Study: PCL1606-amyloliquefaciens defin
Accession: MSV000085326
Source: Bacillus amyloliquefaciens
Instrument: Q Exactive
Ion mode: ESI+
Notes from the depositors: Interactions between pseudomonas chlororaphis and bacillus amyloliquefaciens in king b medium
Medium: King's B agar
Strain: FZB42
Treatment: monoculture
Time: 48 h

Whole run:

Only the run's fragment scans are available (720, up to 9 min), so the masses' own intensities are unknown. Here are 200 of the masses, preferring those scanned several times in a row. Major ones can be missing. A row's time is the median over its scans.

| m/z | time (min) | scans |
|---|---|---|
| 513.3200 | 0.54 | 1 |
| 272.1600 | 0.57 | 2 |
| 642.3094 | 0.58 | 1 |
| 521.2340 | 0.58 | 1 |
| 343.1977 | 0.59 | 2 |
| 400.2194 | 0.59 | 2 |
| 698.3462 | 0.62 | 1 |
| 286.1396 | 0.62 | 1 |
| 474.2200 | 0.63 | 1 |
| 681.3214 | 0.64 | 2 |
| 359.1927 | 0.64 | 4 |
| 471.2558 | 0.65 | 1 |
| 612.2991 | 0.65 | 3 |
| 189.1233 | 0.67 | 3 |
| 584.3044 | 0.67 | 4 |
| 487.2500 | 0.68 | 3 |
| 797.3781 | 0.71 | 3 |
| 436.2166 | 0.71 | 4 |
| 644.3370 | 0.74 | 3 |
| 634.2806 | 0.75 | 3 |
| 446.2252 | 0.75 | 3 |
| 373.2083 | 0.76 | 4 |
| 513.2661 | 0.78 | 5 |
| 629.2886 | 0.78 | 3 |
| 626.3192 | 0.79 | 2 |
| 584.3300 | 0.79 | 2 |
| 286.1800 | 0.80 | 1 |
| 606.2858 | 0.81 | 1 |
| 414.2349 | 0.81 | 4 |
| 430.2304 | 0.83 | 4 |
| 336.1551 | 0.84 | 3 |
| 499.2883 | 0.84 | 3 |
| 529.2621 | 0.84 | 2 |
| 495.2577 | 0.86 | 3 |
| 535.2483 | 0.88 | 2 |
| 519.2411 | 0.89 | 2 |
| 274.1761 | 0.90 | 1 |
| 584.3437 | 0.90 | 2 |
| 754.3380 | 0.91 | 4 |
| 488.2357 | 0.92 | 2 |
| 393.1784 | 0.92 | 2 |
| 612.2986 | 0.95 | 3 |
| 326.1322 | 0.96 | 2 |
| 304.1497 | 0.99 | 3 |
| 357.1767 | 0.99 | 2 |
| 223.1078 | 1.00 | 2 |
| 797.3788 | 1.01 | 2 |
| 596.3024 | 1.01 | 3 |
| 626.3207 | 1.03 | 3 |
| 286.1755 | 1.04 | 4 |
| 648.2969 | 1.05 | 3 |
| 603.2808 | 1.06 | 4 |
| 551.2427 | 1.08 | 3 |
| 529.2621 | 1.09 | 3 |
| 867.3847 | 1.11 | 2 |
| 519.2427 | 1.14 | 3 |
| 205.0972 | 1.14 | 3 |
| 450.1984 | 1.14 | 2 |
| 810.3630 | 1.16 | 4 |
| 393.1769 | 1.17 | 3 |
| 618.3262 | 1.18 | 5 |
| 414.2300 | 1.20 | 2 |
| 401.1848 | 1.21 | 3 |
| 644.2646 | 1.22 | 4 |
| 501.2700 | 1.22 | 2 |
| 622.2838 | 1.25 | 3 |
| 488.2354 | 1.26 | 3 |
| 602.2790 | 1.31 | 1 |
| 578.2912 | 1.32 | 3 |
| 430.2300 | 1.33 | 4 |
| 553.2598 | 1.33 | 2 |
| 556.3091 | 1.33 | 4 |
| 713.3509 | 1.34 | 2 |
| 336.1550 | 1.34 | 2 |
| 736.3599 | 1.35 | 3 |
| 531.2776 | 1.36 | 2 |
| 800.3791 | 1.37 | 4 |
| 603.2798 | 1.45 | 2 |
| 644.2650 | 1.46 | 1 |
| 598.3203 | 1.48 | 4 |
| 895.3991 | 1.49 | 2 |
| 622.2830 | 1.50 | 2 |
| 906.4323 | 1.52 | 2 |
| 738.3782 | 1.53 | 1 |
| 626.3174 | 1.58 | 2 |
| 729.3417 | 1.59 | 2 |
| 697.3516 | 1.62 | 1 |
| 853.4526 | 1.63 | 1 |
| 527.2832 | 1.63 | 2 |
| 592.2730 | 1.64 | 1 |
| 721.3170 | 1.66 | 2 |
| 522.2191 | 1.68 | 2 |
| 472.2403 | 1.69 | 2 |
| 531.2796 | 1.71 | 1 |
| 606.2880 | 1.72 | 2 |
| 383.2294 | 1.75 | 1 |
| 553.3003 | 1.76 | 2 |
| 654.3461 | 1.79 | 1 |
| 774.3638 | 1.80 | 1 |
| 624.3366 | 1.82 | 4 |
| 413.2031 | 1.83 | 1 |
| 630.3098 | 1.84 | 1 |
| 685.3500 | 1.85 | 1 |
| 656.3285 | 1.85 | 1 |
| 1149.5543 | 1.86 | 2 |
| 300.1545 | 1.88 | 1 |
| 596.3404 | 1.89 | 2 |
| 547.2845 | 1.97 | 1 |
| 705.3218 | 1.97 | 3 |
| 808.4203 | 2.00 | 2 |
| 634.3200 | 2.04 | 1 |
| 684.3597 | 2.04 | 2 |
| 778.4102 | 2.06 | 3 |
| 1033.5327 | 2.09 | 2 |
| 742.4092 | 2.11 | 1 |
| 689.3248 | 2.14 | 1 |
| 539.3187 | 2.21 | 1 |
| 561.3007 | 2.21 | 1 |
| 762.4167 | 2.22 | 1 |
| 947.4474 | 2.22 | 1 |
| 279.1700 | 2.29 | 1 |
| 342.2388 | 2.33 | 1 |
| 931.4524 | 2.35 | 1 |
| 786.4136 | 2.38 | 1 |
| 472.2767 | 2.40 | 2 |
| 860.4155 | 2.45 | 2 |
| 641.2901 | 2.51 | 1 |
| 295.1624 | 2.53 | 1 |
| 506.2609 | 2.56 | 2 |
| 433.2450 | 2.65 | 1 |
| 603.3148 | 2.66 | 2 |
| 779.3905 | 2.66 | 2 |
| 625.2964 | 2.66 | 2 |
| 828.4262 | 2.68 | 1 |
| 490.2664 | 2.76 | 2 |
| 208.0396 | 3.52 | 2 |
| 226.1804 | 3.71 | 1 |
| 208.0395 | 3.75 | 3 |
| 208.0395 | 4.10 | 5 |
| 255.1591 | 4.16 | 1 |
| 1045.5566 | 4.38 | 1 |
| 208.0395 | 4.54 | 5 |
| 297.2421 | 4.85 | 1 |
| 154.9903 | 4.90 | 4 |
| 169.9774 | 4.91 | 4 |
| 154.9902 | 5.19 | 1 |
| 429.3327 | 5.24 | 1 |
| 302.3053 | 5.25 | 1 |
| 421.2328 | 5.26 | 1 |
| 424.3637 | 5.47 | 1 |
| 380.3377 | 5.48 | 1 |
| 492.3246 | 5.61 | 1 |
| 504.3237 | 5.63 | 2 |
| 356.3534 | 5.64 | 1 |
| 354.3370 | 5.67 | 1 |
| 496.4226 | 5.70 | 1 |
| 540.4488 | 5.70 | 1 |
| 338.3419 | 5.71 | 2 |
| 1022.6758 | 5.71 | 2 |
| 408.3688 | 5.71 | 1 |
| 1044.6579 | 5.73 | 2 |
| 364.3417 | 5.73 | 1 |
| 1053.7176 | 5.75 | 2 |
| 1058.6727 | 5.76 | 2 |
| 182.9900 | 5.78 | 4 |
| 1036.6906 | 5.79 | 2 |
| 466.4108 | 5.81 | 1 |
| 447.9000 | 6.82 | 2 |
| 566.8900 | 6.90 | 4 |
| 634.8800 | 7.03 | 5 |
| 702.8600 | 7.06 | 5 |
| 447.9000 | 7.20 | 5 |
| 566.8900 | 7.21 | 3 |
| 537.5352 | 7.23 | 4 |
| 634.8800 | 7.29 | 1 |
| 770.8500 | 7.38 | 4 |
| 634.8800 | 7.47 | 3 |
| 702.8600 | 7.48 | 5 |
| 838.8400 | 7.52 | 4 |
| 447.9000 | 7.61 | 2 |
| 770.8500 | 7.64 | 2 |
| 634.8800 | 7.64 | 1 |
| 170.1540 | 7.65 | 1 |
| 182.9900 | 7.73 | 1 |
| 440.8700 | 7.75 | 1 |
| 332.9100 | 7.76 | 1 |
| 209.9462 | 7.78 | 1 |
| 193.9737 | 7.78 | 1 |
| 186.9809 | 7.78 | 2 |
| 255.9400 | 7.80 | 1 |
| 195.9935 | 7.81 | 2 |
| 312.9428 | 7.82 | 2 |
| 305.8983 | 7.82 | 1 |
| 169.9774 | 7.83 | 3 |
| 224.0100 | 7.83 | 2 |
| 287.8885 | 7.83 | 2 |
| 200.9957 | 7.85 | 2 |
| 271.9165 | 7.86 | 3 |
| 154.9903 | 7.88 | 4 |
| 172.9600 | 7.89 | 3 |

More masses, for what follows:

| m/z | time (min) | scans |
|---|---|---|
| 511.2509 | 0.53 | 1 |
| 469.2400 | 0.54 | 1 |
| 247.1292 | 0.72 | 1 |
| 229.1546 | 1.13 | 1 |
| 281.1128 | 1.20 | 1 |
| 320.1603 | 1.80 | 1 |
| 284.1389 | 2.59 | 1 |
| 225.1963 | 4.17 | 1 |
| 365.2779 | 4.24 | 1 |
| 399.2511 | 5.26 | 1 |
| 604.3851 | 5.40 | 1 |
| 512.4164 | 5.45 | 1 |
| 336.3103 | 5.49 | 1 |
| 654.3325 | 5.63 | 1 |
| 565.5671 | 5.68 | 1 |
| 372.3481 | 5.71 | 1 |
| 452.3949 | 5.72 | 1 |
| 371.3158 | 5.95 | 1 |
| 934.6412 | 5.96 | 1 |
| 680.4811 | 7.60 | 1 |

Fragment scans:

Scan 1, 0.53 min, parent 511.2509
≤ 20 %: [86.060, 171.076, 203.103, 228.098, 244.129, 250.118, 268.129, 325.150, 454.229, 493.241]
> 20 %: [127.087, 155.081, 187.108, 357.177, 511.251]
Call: Tentatively CC(NC(=O)C1CCCN1C(=O)CNC(=O)C1CC(O)CN1C(=O)C1CCCN1C(=O)CN)C(=O)O or a related isomer (C22H34N6O8, [M+H]+). Estimated probability 0.62.
Peak assignments:
- 511.251 C22H35N6O8+ precursor
- 493.241 C22H33N6O7+ (H2O lost)
- 454.229 C20H32N5O7+ (C2H3NO lost)
- 357.177 C15H25N4O6+ (C7H10N2O2 lost)
- 325.150 C14H21N4O5+ (C8H14N2O3 lost)
- 268.129 C12H18N3O4+
- 250.118 C12H16N3O3+
- 244.129 C10H18N3O4+
- 203.103 C8H15N2O4+
- 187.108 C8H15N2O3+
- 171.076 C7H11N2O3+
- 155.081 C7H11N2O2+
- 127.087 C6H11N2O+
- 86.060 C4H8NO+

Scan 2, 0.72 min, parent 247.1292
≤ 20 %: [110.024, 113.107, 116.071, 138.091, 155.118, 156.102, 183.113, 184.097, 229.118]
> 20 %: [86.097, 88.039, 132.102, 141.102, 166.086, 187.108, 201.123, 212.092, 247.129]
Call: Neutral formula C10H18N2O5 ([M+H]+); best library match aspartylleucine, SMILES C(C(=O)O)C(N)C(=O)NC(CC(C)C)C(=O)O. Regioisomers cannot be ruled out by MS2.
Peak assignments:
- 247.129 C10H19N2O5+ precursor
- 229.118 C10H17N2O4+ (H2O lost)
- 212.092 C10H14NO4+ (H2O + NH3 lost)
- 201.123 C9H17N2O3+ (CH2O2 lost)
- 187.108 C8H15N2O3+ (C2H4O2 lost)
- 184.097 C9H14NO3+ (CH5NO2 lost)
- 183.113 C9H15N2O2+ (CH2O2 + H2O lost)
- 166.086 C9H12NO2+
- 156.102 C8H14NO2+ (C2H5NO3 lost)
- 155.118 C8H15N2O+ (C2H4O4 lost)
- 141.102 C7H13N2O+ (C3H6O4 lost)
- 132.102 C6H14NO2+ (C4H5NO3 lost)
- 116.071 C5H10NO2+ (C5H9NO3 lost)
- 113.107 C6H13N2+ (C4H6O5 lost)
- 110.024 C5H4NO2+
- 88.039 C3H6NO2+ (C7H13NO3 lost)
- 86.097 C5H12N+ (C5H7NO5 lost)

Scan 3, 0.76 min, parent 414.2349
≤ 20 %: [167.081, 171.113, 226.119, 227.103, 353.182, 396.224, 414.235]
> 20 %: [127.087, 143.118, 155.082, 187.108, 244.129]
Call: [M+H]+ of C18H31N5O6; probably CC(N)C(=O)NC(C(=O)NCC(=O)N1CCCC1C(=O)NC(C)C(=O)O)C(C)C or a near isomer. Estimated probability 0.73. Likely class: Polypeptides.
Peak assignments:
- 414.235 C18H32N5O6+ precursor
- 396.224 C18H30N5O5+ (H2O lost)
- 353.182 C16H25N4O5+ (C2H7NO lost)
- 244.129 C10H18N3O4+ (C8H14N2O2 lost)
- 227.103 C10H15N2O4+ (C8H17N3O2 lost)
- 226.119 C10H16N3O3+ (C8H16N2O3 lost)
- 187.108 C8H15N2O3+
- 171.113 C8H15N2O2+
- 167.081 C8H11N2O2+
- 155.082 C7H11N2O2+
- 143.118 C7H15N2O+
- 127.087 C6H11N2O+

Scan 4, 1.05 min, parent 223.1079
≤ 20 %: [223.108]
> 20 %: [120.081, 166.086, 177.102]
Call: [M+H]+ of Glycyl-L-phenylalanine (C11H14N2O3); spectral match. c1(CC(NC(=O)CN)C(=O)O)ccccc1.
Peak assignments:
- 223.108 C11H15N2O3+ precursor
- 177.102 C10H13N2O+ (CH2O2 lost)
- 166.086 C9H12NO2+ (C2H3NO lost)
- 120.081 C8H10N+ phenylalanine immonium

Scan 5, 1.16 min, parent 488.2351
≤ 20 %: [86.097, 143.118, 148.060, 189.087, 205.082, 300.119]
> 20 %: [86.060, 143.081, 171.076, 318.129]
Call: Tentatively CC(C)CC(NC(=O)CN)C(=O)N1CC(O)CC1C(=O)NCC(=O)NC(CCC(=O)O)C(=O)O or a related isomer (C20H33N5O9, [M+H]+). Estimated probability 0.52.
Ranked candidates for C20H33N5O9 [M+H]+:
- CC(C)CC(NC(=O)CN)C(=O)N1CC(O)CC1C(=O)NCC(=O)NC(CCC(=O)O)C(=O)O 41%
- CCC(C)C(NC(=O)CN)C(=O)N1CC(O)CC1C(=O)NCC(=O)NC(CCC(=O)O)C(=O)O (in silico) 4%
- not listed 55%
Peak assignments:
- 318.129 C12H20N3O7+ (C8H14N2O2 lost)
- 205.082 C7H13N2O5+
- 171.076 C7H11N2O3+
- 148.060 C5H10NO4+
- 143.118 C7H15N2O+
- 143.081 C6H11N2O2+
- 86.097 C5H12N+
- 86.060 C4H8NO+

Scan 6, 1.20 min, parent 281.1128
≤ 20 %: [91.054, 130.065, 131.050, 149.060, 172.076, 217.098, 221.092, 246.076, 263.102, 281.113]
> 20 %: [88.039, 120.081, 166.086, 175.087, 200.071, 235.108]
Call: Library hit: Asp-Phe; C13H16N2O5; [M+H]+; NC(CC(=O)O)C(=O)NC(Cc1ccccc1)C(=O)O.
Peak assignments:
- 281.113 C13H17N2O5+ precursor
- 263.102 C13H15N2O4+ (H2O lost)
- 246.076 C13H12NO4+ (H2O + NH3 lost)
- 235.108 C12H15N2O3+ (CH2O2 lost)
- 221.092 C11H13N2O3+ (C2H4O2 lost)
- 217.098 C12H13N2O2+ (CH2O2 + H2O lost)
- 200.071 C12H10NO2+
- 175.087 C10H11N2O+ (C3H6O4 lost)
- 172.076 C11H10NO+ (C2H7NO4 lost)
- 166.086 C9H12NO2+ (C4H5NO3 lost)
- 149.060 C9H9O2+ (C4H8N2O3 lost)
- 131.050 C9H7O+ (C4H10N2O4 lost)
- 130.065 C9H8N+ (C4H9NO5 lost)
- 120.081 C8H10N+ phenylalanine immonium
- 91.054 C7H7+ benzyl/tropylium
- 88.039 C3H6NO2+ (C10H11NO3 lost)

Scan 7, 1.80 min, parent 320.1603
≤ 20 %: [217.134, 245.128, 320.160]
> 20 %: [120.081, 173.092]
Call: [M+H]+ of C16H21N3O4; probably Phe-Pro-Gly, NC(Cc1ccccc1)C(=O)N1CCCC1C(=O)NCC(=O)O or a near isomer. Estimated probability 0.81. Likely class: Carboxylic acids and derivatives.
Peak assignments:
- 320.160 C16H22N3O4+ precursor
- 245.128 C14H17N2O2+ (C2H5NO2 lost)
- 217.134 C13H17N2O+ (C3H5NO3 lost)
- 173.092 C7H13N2O3+ (C9H9NO lost)
- 120.081 C8H10N+

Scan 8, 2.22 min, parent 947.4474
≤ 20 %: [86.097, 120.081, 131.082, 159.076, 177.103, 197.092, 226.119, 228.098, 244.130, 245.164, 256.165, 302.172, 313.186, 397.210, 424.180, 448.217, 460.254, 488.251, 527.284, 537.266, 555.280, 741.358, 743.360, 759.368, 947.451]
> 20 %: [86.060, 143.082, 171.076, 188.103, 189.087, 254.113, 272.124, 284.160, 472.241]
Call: Tentatively CC(C)CC(NC(=O)CNC(=O)C1CC(O)CN1C(=O)C(NC(=O)CNC(=O)C1CC(O)CN1C(=O)C(Cc1ccccc1)NC(=O)CN)C(C)O)C(=O)N1CC(O)CC1C(=O)NCC(=O)O or a related isomer (C42H62N10O15, [M+H]+). Estimated probability 0.56.
Peak assignments:
- 947.451 C42H63N10O15+ precursor
- 284.160 C13H22N3O4+
- 272.124 C11H18N3O5+
- 256.165 C12H22N3O3+
- 254.113 C11H16N3O4+
- 226.119 C10H16N3O3+
- 197.092 C9H13N2O3+
- 189.087 C7H13N2O4+
- 188.103 C7H14N3O3+
- 177.103 C10H13N2O+
- 171.076 C7H11N2O3+
- 159.076 C6H11N2O3+
- 143.082 C6H11N2O2+
- 120.081 C8H10N+
- 86.097 C5H12N+
- 86.060 C4H8NO+

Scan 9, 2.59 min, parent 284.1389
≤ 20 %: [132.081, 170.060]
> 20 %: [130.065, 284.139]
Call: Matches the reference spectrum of cyclo(L-Trp-L-Pro). Formula C16H17N3O2, ion [M+H]+, structure C1(=O)NC(Cc2c[nH]c3ccccc23)C(=O)N2CCCC12.
Peak assignments:
- 284.139 C16H18N3O2+ precursor
- 170.060 C11H8NO+ (C5H10N2O lost)
- 132.081 C9H10N+ (C7H8N2O2 lost)
- 130.065 C9H8N+ indolylmethyl (quinolinium)

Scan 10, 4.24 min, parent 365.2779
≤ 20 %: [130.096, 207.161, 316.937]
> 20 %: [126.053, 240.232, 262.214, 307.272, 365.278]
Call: [M+Na]+ of C19H38N2O3: Lauramidopropyl betaine, CCCCCCCCCCCC(=O)NCCC[N+](C)(C)CC(=O)[O-], or an isomer much like it. Estimated probability 0.94.
Peak assignments:
- 365.278 C19H38N2NaO3+ precursor
- 307.272 C17H36N2NaO+ (C2H2O2 lost)
- 262.214 C15H29NNaO+ (C4H9NO2 lost)
- 240.232 C15H30NO+ (C4H8NNaO2 lost)
- 126.053 C4H9NNaO2+

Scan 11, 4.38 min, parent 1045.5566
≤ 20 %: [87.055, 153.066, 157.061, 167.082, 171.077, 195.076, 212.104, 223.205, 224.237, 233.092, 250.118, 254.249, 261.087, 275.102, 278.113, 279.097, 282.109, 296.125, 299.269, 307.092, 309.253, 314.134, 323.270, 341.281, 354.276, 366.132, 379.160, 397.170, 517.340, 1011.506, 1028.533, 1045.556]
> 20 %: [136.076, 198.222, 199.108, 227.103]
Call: Tentatively Bacillomycin D1, CC(C)CCCCCCCCCC1CC(=O)NC(CC(N)=O)C(=O)NC(Cc2ccc(O)cc2)C(=O)NC(CC(N)=O)C(=O)N2CCCC2C(=O)NC(CCC(=O)O)C(=O)NC(CO)C(=O)NC(C(C)O)C(=O)N1 or a related isomer (C49H76N10O15, [M+H]+). Estimated probability 0.50.
Peak assignments:
- 1045.556 C49H77N10O15+ precursor
- 1028.533 C49H74N9O15+ (NH3 lost)
- 354.276 C19H36N3O3+
- 341.281 C19H37N2O3+
- 323.270 C19H35N2O2+
- 314.134 C13H20N3O6+
- 309.253 C18H33N2O2+
- 299.269 C17H35N2O2+
- 279.097 C13H15N2O5+
- 278.113 C13H16N3O4+
- 275.102 C14H15N2O4+
- 261.087 C13H13N2O4+
- 254.249 C16H32NO+
- 250.118 C12H16N3O3+
- 233.092 C12H13N2O3+
- 227.103 C10H15N2O4+
- 224.237 C15H30N+
- 223.205 C15H27O+
- 212.104 C9H14N3O3+
- 199.108 C9H15N2O3+
- 198.222 C13H28N+
- 195.076 C9H11N2O3+
- 171.077 C7H11N2O3+
- 167.082 C8H11N2O2+
- 157.061 C6H9N2O3+
- 153.066 C7H9N2O2+
- 136.076 C8H10NO+
- 87.055 C3H7N2O+

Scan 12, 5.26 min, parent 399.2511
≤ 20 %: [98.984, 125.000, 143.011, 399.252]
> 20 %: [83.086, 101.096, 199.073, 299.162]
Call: [M+H]+, C18H39O7P, CCCCOCCOP(=O)(OCCOCCCC)OCCOCCCC, Tri(butoxyethyl)phosphate [level 2].
Peak assignments:
- 399.252 C18H40O7P+ precursor
- 299.162 C12H28O6P+ (C6H12O lost)
- 199.073 C6H16O5P+
- 143.011 C2H8O5P+
- 125.000 C2H6O4P+
- 101.096 C6H13O+
- 98.984 H4O4P+
- 83.086 C6H11+

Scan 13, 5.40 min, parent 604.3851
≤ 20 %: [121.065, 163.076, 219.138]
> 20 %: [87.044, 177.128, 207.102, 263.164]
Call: Likely Cc1cc(CCC(=O)OCCOCCOCCOC(=O)CCc2cc(C)c(O)c(C(C)(C)C)c2)cc(C(C)(C)C)c1O (C34H50O8, [M+NH4]+). Estimated probability 0.85.
Ranked candidates for C34H50O8 [M+NH4]+:
- Cc1cc(CCC(=O)OCCOCCOCCOC(=O)CCc2cc(C)c(O)c(C(C)(C)C)c2)cc(C(C)(C)C)c1O 85%
- not listed 15%
Peak assignments:
- 263.164 C16H23O3+
- 219.138 C14H19O2+
- 207.102 C12H15O3+
- 177.128 C12H17O+
- 163.076 C10H11O2+
- 121.065 C8H9O+
- 87.044 C4H7O2+

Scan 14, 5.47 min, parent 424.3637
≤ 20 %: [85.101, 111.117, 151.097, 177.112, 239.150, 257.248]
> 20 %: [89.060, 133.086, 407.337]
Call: [M+NH4]+ of C22H46O6; probably Laureth-5, CCCCCCCCCCCCOCCOCCOCCOCCOCCO or a near isomer. Estimated probability 0.82.
Peak assignments:
- 407.337 C22H47O6+ (NH3 lost)
- 239.150 C10H23O6+ (C12H27N lost)
- 151.097 C6H15O4+
- 85.101 C6H13+

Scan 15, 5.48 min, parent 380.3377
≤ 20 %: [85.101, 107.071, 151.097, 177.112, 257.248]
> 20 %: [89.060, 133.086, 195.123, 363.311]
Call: [M+NH4]+ of C20H42O5; probably 3,6,9,12-Tetraoxatetracosan-1-ol, CCCCCCCCCCCCOCCOCCOCCOCCO or a near isomer. Estimated probability 0.83.
Peak assignments:
- 363.311 C20H43O5+ (NH3 lost)
- 195.123 C8H19O5+ (C12H27N lost)
- 151.097 C6H15O4+
- 107.071 C4H11O3+
- 85.101 C6H13+

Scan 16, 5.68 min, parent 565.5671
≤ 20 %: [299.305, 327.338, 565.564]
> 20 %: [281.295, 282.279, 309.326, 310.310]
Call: [M+H]+ of C36H72N2O2; probably N-[2-(hexadecanoylamino)ethyl]octadecanamide, CCCCCCCCCCCCCCCCCC(=O)NCCNC(=O)CCCCCCCCCCCCCCC or a near isomer. Estimated probability 0.73. Likely class: Fatty Acyls.
Peak assignments:
- 565.564 C36H73N2O2+ precursor
- 327.338 C20H43N2O+
- 310.310 C20H40NO+
- 309.326 C20H41N2+
- 299.305 C18H39N2O+
- 282.279 C18H36NO+
- 281.295 C18H37N2+

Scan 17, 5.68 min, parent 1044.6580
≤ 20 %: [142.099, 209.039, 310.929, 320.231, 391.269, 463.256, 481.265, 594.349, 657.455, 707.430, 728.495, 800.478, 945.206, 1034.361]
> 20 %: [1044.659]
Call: Level 3: C52H91N7O13 | [M+Na]+ | Surfactin B or isomer | CC(C)CCCCCCCCC1CC(=O)NC(CCC(=O)O)C(=O)NC(CC(C)C)C(=O)NC(CC(C)C)C(=O)NC(C(C)C)C(=O)NC(CC(=O)O)C(=O)NC(CC(C)C)C(=O)NC(CC(C)C)C(=O)O1 Chain, branch and double-bond positions are not determined.

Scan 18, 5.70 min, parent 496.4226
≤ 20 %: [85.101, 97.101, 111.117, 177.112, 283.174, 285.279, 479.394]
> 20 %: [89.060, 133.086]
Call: Tentatively 3,6,9,12,15,18-Hexaoxadotriacontan-1-ol, CCCCCCCCCCCCCCOCCOCCOCCOCCOCCOCCO or a related isomer (C26H54O7, [M+NH4]+). Estimated probability 0.59. Likely class: Organooxygen compounds.
Peak assignments:
- 479.394 C26H55O7+ (NH3 lost)
- 283.174 C12H27O7+
- 97.101 C7H13+
- 85.101 C6H13+

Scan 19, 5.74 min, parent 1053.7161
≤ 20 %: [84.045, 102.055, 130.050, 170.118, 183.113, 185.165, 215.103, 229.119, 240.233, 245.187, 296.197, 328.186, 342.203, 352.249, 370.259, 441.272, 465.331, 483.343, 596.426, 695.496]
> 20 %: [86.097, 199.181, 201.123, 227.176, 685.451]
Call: Tentatively CCCCCCCCCCCCC1CC(=O)NC(CCC(=O)O)C(=O)NC(CC(C)C)C(=O)NC(CC(C)C)C(=O)NC(C(C)C)C(=O)NC(CC(=O)O)C(=O)NC(CC(C)C)C(=O)NC(CC(C)C)C(=O)O1 or a related isomer (C53H93N7O13, [M+NH4]+). Estimated probability 0.52.
Ranked candidates for C53H93N7O13 [M+NH4]+:
- CCCCCCCCCCCCC1CC(=O)NC(CCC(=O)O)C(=O)NC(CC(C)C)C(=O)NC(CC(C)C)C(=O)NC(C(C)C)C(=O)NC(CC(=O)O)C(=O)NC(CC(C)C)C(=O)NC(CC(C)C)C(=O)O1 6%
- Surfactin C, CC(C)CCCCCCCCCC1CC(O)=NC(CCC(=O)O)C(O)=NC(CC(C)C)C(O)=NC(CC(C)C)C(O)=NC(C(C)C)C(O)=NC(CC(=O)O)C(O)=NC(CC(C)C)C(O)=NC(CC(C)C)C(=O)O1 6%
- not listed 88%
Peak assignments:
- 328.186 C15H26N3O5+
- 296.197 C15H26N3O3+
- 245.187 C12H25N2O3+
- 240.233 C15H30NO+
- 227.176 C12H23N2O2+
- 201.123 C9H17N2O3+
- 199.181 C11H23N2O+
- 185.165 C10H21N2O+
- 183.113 C9H15N2O2+
- 130.050 C5H8NO3+
- 102.055 C4H8NO2+
- 86.097 C5H12N+
- 84.045 C4H6NO+

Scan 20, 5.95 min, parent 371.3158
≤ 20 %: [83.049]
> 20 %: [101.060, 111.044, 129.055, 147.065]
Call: Di(2-ethylhexyl) adipate, C22H42O4, [M+H]+, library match (level 2). SMILES CCCCC(CC)COC(=O)CCCCC(=O)OCC(CC)CCCC.
Peak assignments:
- 147.065 C6H11O4+
- 129.055 C6H9O3+
- 111.044 C6H7O2+
- 101.060 C5H9O2+
- 83.049 C5H7O+

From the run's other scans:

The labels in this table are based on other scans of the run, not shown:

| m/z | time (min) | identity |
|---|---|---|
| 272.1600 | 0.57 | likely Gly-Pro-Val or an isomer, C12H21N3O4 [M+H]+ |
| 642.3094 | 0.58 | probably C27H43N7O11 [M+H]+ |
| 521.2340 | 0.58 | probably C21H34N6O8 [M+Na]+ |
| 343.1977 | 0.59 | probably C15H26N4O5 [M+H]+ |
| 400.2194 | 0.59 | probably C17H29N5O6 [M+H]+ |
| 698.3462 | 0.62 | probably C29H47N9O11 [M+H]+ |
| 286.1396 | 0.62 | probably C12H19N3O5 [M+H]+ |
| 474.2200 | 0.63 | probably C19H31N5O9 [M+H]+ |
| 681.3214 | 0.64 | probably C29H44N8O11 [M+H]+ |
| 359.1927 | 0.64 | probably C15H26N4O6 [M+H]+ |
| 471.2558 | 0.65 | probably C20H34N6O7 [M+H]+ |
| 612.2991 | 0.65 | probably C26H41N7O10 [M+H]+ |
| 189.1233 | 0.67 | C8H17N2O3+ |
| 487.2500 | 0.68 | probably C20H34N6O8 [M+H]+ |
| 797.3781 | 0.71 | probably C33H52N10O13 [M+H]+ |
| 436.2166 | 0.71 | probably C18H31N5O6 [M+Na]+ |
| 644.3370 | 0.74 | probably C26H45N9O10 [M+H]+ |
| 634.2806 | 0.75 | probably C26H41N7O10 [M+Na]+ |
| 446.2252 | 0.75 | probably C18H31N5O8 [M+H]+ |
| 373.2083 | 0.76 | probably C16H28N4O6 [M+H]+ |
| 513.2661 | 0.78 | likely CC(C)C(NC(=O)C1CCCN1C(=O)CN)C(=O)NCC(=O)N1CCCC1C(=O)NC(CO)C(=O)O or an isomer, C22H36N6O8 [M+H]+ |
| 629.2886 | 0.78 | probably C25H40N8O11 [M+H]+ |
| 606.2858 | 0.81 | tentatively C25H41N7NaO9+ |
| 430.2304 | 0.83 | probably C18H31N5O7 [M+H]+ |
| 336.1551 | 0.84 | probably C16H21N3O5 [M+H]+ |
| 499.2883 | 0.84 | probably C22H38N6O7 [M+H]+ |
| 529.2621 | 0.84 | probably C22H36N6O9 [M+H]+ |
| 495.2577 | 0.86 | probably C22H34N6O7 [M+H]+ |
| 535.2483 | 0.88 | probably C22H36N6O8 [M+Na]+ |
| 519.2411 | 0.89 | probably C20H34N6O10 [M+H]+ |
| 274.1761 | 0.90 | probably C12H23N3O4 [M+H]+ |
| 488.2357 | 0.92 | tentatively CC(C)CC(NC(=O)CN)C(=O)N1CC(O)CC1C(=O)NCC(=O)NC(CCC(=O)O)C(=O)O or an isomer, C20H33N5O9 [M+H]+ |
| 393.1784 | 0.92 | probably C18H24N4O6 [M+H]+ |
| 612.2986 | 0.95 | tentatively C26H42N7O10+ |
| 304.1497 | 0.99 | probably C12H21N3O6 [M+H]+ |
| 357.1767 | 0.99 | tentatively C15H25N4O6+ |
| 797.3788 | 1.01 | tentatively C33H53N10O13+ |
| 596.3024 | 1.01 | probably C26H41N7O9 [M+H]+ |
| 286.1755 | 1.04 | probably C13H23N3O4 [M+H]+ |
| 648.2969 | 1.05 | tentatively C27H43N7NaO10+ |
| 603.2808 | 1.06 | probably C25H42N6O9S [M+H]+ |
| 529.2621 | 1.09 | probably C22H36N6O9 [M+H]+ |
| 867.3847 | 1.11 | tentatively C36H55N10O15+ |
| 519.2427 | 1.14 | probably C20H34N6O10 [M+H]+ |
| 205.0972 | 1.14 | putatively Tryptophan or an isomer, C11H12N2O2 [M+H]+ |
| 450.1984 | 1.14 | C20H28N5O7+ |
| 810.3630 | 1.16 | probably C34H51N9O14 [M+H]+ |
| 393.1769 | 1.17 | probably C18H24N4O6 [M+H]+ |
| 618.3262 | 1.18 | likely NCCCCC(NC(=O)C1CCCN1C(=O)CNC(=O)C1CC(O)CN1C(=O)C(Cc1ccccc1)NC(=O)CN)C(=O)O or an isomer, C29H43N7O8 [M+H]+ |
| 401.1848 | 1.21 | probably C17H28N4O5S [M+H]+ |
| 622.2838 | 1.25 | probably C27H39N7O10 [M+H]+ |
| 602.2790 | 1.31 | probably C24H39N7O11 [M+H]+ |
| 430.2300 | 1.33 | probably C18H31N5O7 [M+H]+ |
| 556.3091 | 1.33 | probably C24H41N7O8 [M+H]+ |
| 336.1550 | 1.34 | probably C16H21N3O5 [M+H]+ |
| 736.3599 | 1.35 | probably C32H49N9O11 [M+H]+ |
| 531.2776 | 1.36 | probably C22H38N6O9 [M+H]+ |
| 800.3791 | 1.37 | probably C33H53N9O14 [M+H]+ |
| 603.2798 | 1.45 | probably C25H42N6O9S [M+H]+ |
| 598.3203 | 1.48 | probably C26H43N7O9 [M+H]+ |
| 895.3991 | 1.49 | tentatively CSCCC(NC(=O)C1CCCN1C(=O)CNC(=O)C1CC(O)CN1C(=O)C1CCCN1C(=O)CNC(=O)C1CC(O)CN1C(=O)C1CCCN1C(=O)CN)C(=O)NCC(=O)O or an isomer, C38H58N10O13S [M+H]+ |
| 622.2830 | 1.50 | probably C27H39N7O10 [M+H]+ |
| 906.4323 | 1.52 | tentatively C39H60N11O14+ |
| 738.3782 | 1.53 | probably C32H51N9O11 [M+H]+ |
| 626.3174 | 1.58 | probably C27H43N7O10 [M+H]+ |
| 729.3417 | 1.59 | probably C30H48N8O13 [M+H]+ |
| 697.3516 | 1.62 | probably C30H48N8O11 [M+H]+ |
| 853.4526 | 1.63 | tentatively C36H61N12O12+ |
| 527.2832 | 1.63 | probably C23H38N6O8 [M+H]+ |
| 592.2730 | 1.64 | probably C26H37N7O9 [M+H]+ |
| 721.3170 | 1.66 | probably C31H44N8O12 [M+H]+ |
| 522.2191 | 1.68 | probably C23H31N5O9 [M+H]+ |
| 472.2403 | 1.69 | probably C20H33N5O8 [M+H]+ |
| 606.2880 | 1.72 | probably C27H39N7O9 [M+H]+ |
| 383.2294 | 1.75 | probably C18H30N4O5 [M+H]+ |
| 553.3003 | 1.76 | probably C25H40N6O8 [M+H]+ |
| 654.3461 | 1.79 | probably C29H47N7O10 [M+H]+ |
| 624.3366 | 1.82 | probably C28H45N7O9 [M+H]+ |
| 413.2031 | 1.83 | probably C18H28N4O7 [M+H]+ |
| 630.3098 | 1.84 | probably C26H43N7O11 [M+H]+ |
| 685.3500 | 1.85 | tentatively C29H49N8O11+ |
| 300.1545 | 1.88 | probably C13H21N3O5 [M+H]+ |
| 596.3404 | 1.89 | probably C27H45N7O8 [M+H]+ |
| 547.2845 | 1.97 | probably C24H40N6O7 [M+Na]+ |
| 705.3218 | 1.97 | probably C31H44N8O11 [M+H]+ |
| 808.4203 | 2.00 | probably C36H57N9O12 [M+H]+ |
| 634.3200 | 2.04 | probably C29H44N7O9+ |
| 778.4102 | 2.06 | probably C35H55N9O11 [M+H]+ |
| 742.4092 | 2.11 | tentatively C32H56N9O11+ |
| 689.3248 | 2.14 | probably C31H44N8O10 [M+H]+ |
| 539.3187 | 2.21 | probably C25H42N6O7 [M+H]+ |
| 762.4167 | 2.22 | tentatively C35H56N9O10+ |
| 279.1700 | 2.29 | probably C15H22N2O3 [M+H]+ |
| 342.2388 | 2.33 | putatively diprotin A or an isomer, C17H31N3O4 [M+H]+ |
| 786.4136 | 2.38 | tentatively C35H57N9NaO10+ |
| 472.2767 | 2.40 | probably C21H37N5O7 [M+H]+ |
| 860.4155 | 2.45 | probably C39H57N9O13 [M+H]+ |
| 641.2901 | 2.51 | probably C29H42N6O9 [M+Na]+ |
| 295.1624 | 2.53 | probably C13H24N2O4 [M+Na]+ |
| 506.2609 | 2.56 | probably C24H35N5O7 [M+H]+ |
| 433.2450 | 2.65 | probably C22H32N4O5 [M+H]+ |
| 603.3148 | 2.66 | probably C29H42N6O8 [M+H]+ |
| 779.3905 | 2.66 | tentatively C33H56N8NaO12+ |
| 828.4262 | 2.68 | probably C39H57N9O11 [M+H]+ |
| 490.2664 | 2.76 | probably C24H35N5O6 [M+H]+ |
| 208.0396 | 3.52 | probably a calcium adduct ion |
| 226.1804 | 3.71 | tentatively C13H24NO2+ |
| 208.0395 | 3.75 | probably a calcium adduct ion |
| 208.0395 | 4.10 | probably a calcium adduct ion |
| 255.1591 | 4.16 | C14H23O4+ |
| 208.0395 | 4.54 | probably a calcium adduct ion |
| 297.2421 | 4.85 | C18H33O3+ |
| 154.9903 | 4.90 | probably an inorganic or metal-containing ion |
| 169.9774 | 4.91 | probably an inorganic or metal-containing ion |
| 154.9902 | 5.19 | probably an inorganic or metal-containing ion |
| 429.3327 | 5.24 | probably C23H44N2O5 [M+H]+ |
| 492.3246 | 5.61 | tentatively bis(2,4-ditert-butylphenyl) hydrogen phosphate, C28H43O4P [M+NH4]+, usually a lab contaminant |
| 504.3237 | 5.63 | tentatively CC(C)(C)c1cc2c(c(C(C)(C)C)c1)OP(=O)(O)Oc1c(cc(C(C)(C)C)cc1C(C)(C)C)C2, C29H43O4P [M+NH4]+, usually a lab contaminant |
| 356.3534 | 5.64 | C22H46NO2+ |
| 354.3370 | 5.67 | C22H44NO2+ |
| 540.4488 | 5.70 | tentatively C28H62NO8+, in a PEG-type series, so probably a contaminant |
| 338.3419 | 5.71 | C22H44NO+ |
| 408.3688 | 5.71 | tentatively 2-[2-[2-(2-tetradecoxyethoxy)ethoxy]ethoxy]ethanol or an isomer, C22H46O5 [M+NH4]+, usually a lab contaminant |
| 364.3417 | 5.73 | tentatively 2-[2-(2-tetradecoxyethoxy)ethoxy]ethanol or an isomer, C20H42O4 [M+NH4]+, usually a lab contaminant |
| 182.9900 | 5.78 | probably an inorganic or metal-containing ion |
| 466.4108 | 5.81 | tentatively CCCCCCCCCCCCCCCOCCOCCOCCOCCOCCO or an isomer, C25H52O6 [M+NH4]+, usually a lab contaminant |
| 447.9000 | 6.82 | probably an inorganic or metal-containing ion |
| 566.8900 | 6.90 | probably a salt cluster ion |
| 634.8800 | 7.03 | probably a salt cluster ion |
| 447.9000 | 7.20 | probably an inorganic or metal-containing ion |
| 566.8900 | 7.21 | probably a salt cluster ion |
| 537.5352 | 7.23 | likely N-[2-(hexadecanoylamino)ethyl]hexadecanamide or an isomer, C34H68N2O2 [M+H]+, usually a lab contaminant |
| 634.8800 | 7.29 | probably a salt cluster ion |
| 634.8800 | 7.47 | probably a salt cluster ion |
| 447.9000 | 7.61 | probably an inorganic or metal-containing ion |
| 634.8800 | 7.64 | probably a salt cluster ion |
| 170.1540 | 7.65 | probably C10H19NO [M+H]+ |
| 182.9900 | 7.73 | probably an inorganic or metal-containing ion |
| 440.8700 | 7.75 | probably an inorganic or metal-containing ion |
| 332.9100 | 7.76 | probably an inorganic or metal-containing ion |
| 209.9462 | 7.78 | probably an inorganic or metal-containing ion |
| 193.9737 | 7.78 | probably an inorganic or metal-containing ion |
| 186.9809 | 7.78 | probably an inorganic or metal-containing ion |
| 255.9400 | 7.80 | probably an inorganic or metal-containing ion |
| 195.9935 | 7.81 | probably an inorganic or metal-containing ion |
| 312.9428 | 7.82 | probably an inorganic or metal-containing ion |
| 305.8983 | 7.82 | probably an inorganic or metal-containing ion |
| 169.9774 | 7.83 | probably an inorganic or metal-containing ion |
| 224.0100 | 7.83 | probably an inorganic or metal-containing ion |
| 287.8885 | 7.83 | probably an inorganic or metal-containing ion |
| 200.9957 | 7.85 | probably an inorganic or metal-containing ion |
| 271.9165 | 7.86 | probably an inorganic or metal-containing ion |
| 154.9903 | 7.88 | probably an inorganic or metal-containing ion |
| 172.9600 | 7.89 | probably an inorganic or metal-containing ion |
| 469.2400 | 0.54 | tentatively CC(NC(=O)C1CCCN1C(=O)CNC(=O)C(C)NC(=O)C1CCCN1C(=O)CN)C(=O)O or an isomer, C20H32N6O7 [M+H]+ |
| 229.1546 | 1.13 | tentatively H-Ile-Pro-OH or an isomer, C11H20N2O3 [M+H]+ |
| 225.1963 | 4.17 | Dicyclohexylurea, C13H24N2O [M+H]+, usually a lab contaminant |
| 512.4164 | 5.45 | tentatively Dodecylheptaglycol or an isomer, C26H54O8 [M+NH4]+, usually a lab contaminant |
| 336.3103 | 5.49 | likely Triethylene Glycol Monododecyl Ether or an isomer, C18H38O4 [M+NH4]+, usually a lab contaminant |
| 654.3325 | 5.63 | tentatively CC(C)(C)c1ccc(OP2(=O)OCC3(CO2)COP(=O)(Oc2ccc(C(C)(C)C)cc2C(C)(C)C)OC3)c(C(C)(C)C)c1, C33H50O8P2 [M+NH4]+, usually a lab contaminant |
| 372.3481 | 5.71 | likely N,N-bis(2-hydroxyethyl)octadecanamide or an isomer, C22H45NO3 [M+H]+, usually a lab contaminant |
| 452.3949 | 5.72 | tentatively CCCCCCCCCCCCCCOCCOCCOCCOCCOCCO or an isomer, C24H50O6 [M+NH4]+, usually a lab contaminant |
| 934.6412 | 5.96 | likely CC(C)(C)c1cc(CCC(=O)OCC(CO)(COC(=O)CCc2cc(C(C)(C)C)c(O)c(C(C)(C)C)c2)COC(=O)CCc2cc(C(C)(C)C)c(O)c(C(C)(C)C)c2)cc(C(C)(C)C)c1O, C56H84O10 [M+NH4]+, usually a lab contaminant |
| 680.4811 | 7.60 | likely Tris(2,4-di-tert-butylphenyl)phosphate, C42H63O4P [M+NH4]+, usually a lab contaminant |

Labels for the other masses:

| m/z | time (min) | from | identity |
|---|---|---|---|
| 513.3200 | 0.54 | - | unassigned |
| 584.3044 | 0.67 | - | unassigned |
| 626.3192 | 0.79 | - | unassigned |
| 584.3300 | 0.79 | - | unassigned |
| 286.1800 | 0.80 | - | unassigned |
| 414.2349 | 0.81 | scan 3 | likely CC(N)C(=O)NC(C(=O)NCC(=O)N1CCCC1C(=O)NC(C)C(=O)O)C(C)C or an isomer, C18H31N5O6 [M+H]+ |
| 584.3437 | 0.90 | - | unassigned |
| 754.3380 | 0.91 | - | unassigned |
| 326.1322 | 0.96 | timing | probably [M+Na]+ of the molecule that gives 304.1497 (C12H21N3O6) |
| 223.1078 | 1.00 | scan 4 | putatively Glycyl-L-phenylalanine, C11H14N2O3 [M+H]+ |
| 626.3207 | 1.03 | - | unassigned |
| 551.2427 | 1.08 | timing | probably [M+Na]+ of the molecule that gives 529.2621 (C22H36N6O9) |
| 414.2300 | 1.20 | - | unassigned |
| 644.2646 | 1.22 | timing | probably [M+Na]+ of the molecule that gives 622.2838 (C27H39N7O10) |
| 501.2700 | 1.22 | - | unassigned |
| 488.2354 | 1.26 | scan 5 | tentatively CC(C)CC(NC(=O)CN)C(=O)N1CC(O)CC1C(=O)NCC(=O)NC(CCC(=O)O)C(=O)O or an isomer, C20H33N5O9 [M+H]+ |
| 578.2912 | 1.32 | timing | probably [M+Na]+ of the molecule that gives 556.3091 (C24H41N7O8) |
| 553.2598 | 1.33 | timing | probably [M+Na]+ of the molecule that gives 531.2776 (C22H38N6O9) |
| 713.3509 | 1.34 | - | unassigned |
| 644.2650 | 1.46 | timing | probably [M+Na]+ of the molecule that gives 622.2830 (C27H39N7O10) |
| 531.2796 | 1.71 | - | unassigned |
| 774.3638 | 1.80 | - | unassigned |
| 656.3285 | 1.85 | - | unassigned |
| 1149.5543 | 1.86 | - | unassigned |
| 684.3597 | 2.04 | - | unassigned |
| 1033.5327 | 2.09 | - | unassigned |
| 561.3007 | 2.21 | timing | probably [M+Na]+ of the molecule that gives 539.3187 (C25H42N6O7) |
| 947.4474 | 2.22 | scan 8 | tentatively CC(C)CC(NC(=O)CNC(=O)C1CC(O)CN1C(=O)C(NC(=O)CNC(=O)C1CC(O)CN1C(=O)C(Cc1ccccc1)NC(=O)CN)C(C)O)C(=O)N1CC(O)CC1C(=O)NCC(=O)O or an isomer, C42H62N10O15 [M+H]+ |
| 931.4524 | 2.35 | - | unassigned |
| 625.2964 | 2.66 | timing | probably [M+Na]+ of the molecule that gives 603.3148 (C29H42N6O8) |
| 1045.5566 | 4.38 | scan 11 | tentatively Bacillomycin D1 or an isomer, C49H76N10O15 [M+H]+ |
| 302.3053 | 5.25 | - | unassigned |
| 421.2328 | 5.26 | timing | probably [M+Na]+ of the molecule that gives 399.2511 (putatively Tri(butoxyethyl)phosphate), usually a lab contaminant |
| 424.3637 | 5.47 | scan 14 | likely Laureth-5 or an isomer, C22H46O6 [M+NH4]+, usually a lab contaminant |
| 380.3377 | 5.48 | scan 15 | likely 3,6,9,12-Tetraoxatetracosan-1-ol or an isomer, C20H42O5 [M+NH4]+, usually a lab contaminant |
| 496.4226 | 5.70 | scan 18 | tentatively 3,6,9,12,15,18-Hexaoxadotriacontan-1-ol or an isomer, C26H54O7 [M+NH4]+, usually a lab contaminant |
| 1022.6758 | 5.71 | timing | probably [M+H]+ of the molecule that gives 1044.6579 (tentatively Surfactin B or an isomer) |
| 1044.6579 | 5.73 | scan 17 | tentatively Surfactin B or an isomer, C52H91N7O13 [M+Na]+ |
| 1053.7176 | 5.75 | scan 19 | tentatively CCCCCCCCCCCCC1CC(=O)NC(CCC(=O)O)C(=O)NC(CC(C)C)C(=O)NC(CC(C)C)C(=O)NC(C(C)C)C(=O)NC(CC(=O)O)C(=O)NC(CC(C)C)C(=O)NC(CC(C)C)C(=O)O1 or an isomer, C53H93N7O13 [M+NH4]+ |
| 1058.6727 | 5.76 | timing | probably [M+Na]+ of the molecule that gives 1053.7176 (C53H93N7O13) |
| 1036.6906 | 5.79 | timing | probably [M+H]+ of the molecule that gives 1053.7176 (C53H93N7O13) |
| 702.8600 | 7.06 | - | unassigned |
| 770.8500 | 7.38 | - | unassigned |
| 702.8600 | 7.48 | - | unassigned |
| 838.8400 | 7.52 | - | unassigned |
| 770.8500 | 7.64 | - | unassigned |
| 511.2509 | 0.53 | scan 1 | tentatively CC(NC(=O)C1CCCN1C(=O)CNC(=O)C1CC(O)CN1C(=O)C1CCCN1C(=O)CN)C(=O)O or an isomer, C22H34N6O8 [M+H]+ |
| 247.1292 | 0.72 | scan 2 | putatively aspartylleucine or an isomer, C10H18N2O5 [M+H]+ |
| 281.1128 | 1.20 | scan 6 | putatively Asp-Phe, C13H16N2O5 [M+H]+ |
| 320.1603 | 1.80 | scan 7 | likely Phe-Pro-Gly or an isomer, C16H21N3O4 [M+H]+ |
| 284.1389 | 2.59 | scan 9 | putatively cyclo(L-Trp-L-Pro), C16H17N3O2 [M+H]+ |
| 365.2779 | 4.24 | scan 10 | Lauramidopropyl betaine or an isomer, C19H38N2O3 [M+Na]+, usually a lab contaminant |
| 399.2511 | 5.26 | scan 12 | putatively Tri(butoxyethyl)phosphate, C18H39O7P [M+H]+, usually a lab contaminant |
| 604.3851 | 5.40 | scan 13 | likely Cc1cc(CCC(=O)OCCOCCOCCOC(=O)CCc2cc(C)c(O)c(C(C)(C)C)c2)cc(C(C)(C)C)c1O, C34H50O8 [M+NH4]+, usually a lab contaminant |
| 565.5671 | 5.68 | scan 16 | likely N-[2-(hexadecanoylamino)ethyl]octadecanamide or an isomer, C36H72N2O2 [M+H]+, usually a lab contaminant |
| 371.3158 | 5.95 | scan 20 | putatively Di(2-ethylhexyl) adipate, C22H42O4 [M+H]+, usually a lab contaminant |

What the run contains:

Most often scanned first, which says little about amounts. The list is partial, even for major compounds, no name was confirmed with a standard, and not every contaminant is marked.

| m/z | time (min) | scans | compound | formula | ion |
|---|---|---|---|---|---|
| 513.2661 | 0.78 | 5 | likely CC(C)C(NC(=O)C1CCCN1C(=O)CN)C(=O)NCC(=O)N1CCCC1C(=O)NC(CO)C(=O)O or an isomer | C22H36N6O8 | [M+H]+ |
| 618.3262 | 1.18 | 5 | likely NCCCCC(NC(=O)C1CCCN1C(=O)CNC(=O)C1CC(O)CN1C(=O)C(Cc1ccccc1)NC(=O)CN)C(=O)O or an isomer | C29H43N7O8 | [M+H]+ |
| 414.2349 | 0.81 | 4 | likely CC(N)C(=O)NC(C(=O)NCC(=O)N1CCCC1C(=O)NC(C)C(=O)O)C(C)C or an isomer | C18H31N5O6 | [M+H]+ |
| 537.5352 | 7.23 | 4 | likely N-[2-(hexadecanoylamino)ethyl]hexadecanamide or an isomer, usually a lab contaminant | C34H68N2O2 | [M+H]+ |
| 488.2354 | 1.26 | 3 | tentatively CC(C)CC(NC(=O)CN)C(=O)N1CC(O)CC1C(=O)NCC(=O)NC(CCC(=O)O)C(=O)O or an isomer | C20H33N5O9 | [M+H]+ |
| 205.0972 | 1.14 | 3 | putatively Tryptophan or an isomer | C11H12N2O2 | [M+H]+ |
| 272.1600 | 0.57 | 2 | likely Gly-Pro-Val or an isomer | C12H21N3O4 | [M+H]+ |
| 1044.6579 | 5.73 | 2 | tentatively Surfactin B or an isomer | C52H91N7O13 | [M+Na]+ |
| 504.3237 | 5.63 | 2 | tentatively CC(C)(C)c1cc2c(c(C(C)(C)C)c1)OP(=O)(O)Oc1c(cc(C(C)(C)C)cc1C(C)(C)C)C2, usually a lab contaminant | C29H43O4P | [M+NH4]+ |
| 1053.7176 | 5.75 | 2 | tentatively CCCCCCCCCCCCC1CC(=O)NC(CCC(=O)O)C(=O)NC(CC(C)C)C(=O)NC(CC(C)C)C(=O)NC(C(C)C)C(=O)NC(CC(=O)O)C(=O)NC(CC(C)C)C(=O)NC(CC(C)C)C(=O)O1 or an isomer | C53H93N7O13 | [M+NH4]+ |
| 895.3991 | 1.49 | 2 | tentatively CSCCC(NC(=O)C1CCCN1C(=O)CNC(=O)C1CC(O)CN1C(=O)C1CCCN1C(=O)CNC(=O)C1CC(O)CN1C(=O)C1CCCN1C(=O)CN)C(=O)NCC(=O)O or an isomer | C38H58N10O13S | [M+H]+ |
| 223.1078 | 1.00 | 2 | putatively Glycyl-L-phenylalanine | C11H14N2O3 | [M+H]+ |
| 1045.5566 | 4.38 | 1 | tentatively Bacillomycin D1 or an isomer | C49H76N10O15 | [M+H]+ |
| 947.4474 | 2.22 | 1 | tentatively CC(C)CC(NC(=O)CNC(=O)C1CC(O)CN1C(=O)C(NC(=O)CNC(=O)C1CC(O)CN1C(=O)C(Cc1ccccc1)NC(=O)CN)C(C)O)C(=O)N1CC(O)CC1C(=O)NCC(=O)O or an isomer | C42H62N10O15 | [M+H]+ |
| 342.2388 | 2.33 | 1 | putatively diprotin A or an isomer | C17H31N3O4 | [M+H]+ |
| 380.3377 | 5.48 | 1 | likely 3,6,9,12-Tetraoxatetracosan-1-ol or an isomer, usually a lab contaminant | C20H42O5 | [M+NH4]+ |
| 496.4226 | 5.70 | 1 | tentatively 3,6,9,12,15,18-Hexaoxadotriacontan-1-ol or an isomer, usually a lab contaminant | C26H54O7 | [M+NH4]+ |
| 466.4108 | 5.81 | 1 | tentatively CCCCCCCCCCCCCCCOCCOCCOCCOCCOCCO or an isomer, usually a lab contaminant | C25H52O6 | [M+NH4]+ |
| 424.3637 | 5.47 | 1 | likely Laureth-5 or an isomer, usually a lab contaminant | C22H46O6 | [M+NH4]+ |
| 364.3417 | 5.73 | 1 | tentatively 2-[2-(2-tetradecoxyethoxy)ethoxy]ethanol or an isomer, usually a lab contaminant | C20H42O4 | [M+NH4]+ |
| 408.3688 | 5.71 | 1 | tentatively 2-[2-[2-(2-tetradecoxyethoxy)ethoxy]ethoxy]ethanol or an isomer, usually a lab contaminant | C22H46O5 | [M+NH4]+ |
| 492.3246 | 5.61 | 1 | tentatively bis(2,4-ditert-butylphenyl) hydrogen phosphate, usually a lab contaminant | C28H43O4P | [M+NH4]+ |
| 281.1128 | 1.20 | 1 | putatively Asp-Phe | C13H16N2O5 | [M+H]+ |
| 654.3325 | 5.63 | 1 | tentatively CC(C)(C)c1ccc(OP2(=O)OCC3(CO2)COP(=O)(Oc2ccc(C(C)(C)C)cc2C(C)(C)C)OC3)c(C(C)(C)C)c1, usually a lab contaminant | C33H50O8P2 | [M+NH4]+ |
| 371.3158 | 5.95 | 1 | putatively Di(2-ethylhexyl) adipate, usually a lab contaminant | C22H42O4 | [M+H]+ |
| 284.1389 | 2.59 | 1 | putatively cyclo(L-Trp-L-Pro) | C16H17N3O2 | [M+H]+ |
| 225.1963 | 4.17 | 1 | Dicyclohexylurea, usually a lab contaminant | C13H24N2O | [M+H]+ |
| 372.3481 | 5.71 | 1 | likely N,N-bis(2-hydroxyethyl)octadecanamide or an isomer, usually a lab contaminant | C22H45NO3 | [M+H]+ |
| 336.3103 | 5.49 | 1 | likely Triethylene Glycol Monododecyl Ether or an isomer, usually a lab contaminant | C18H38O4 | [M+NH4]+ |
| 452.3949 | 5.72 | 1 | tentatively CCCCCCCCCCCCCCOCCOCCOCCOCCOCCO or an isomer, usually a lab contaminant | C24H50O6 | [M+NH4]+ |
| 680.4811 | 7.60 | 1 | likely Tris(2,4-di-tert-butylphenyl)phosphate, usually a lab contaminant | C42H63O4P | [M+NH4]+ |
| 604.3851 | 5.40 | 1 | likely Cc1cc(CCC(=O)OCCOCCOCCOC(=O)CCc2cc(C)c(O)c(C(C)(C)C)c2)cc(C(C)(C)C)c1O, usually a lab contaminant | C34H50O8 | [M+NH4]+ |
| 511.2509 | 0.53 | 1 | tentatively CC(NC(=O)C1CCCN1C(=O)CNC(=O)C1CC(O)CN1C(=O)C1CCCN1C(=O)CN)C(=O)O or an isomer | C22H34N6O8 | [M+H]+ |
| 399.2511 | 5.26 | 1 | putatively Tri(butoxyethyl)phosphate, usually a lab contaminant | C18H39O7P | [M+H]+ |
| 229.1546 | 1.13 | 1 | tentatively H-Ile-Pro-OH or an isomer | C11H20N2O3 | [M+H]+ |
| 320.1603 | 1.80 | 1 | likely Phe-Pro-Gly or an isomer | C16H21N3O4 | [M+H]+ |
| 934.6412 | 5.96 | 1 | likely CC(C)(C)c1cc(CCC(=O)OCC(CO)(COC(=O)CCc2cc(C(C)(C)C)c(O)c(C(C)(C)C)c2)COC(=O)CCc2cc(C(C)(C)C)c(O)c(C(C)(C)C)c2)cc(C(C)(C)C)c1O, usually a lab contaminant | C56H84O10 | [M+NH4]+ |
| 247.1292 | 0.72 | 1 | putatively aspartylleucine or an isomer | C10H18N2O5 | [M+H]+ |
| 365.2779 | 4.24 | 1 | Lauramidopropyl betaine or an isomer, usually a lab contaminant | C19H38N2O3 | [M+Na]+ |
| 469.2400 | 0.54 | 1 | tentatively CC(NC(=O)C1CCCN1C(=O)CNC(=O)C(C)NC(=O)C1CCCN1C(=O)CN)C(=O)O or an isomer | C20H32N6O7 | [M+H]+ |
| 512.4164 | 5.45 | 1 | tentatively Dodecylheptaglycol or an isomer, usually a lab contaminant | C26H54O8 | [M+NH4]+ |
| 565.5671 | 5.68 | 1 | likely N-[2-(hexadecanoylamino)ethyl]octadecanamide or an isomer, usually a lab contaminant | C36H72N2O2 | [M+H]+ |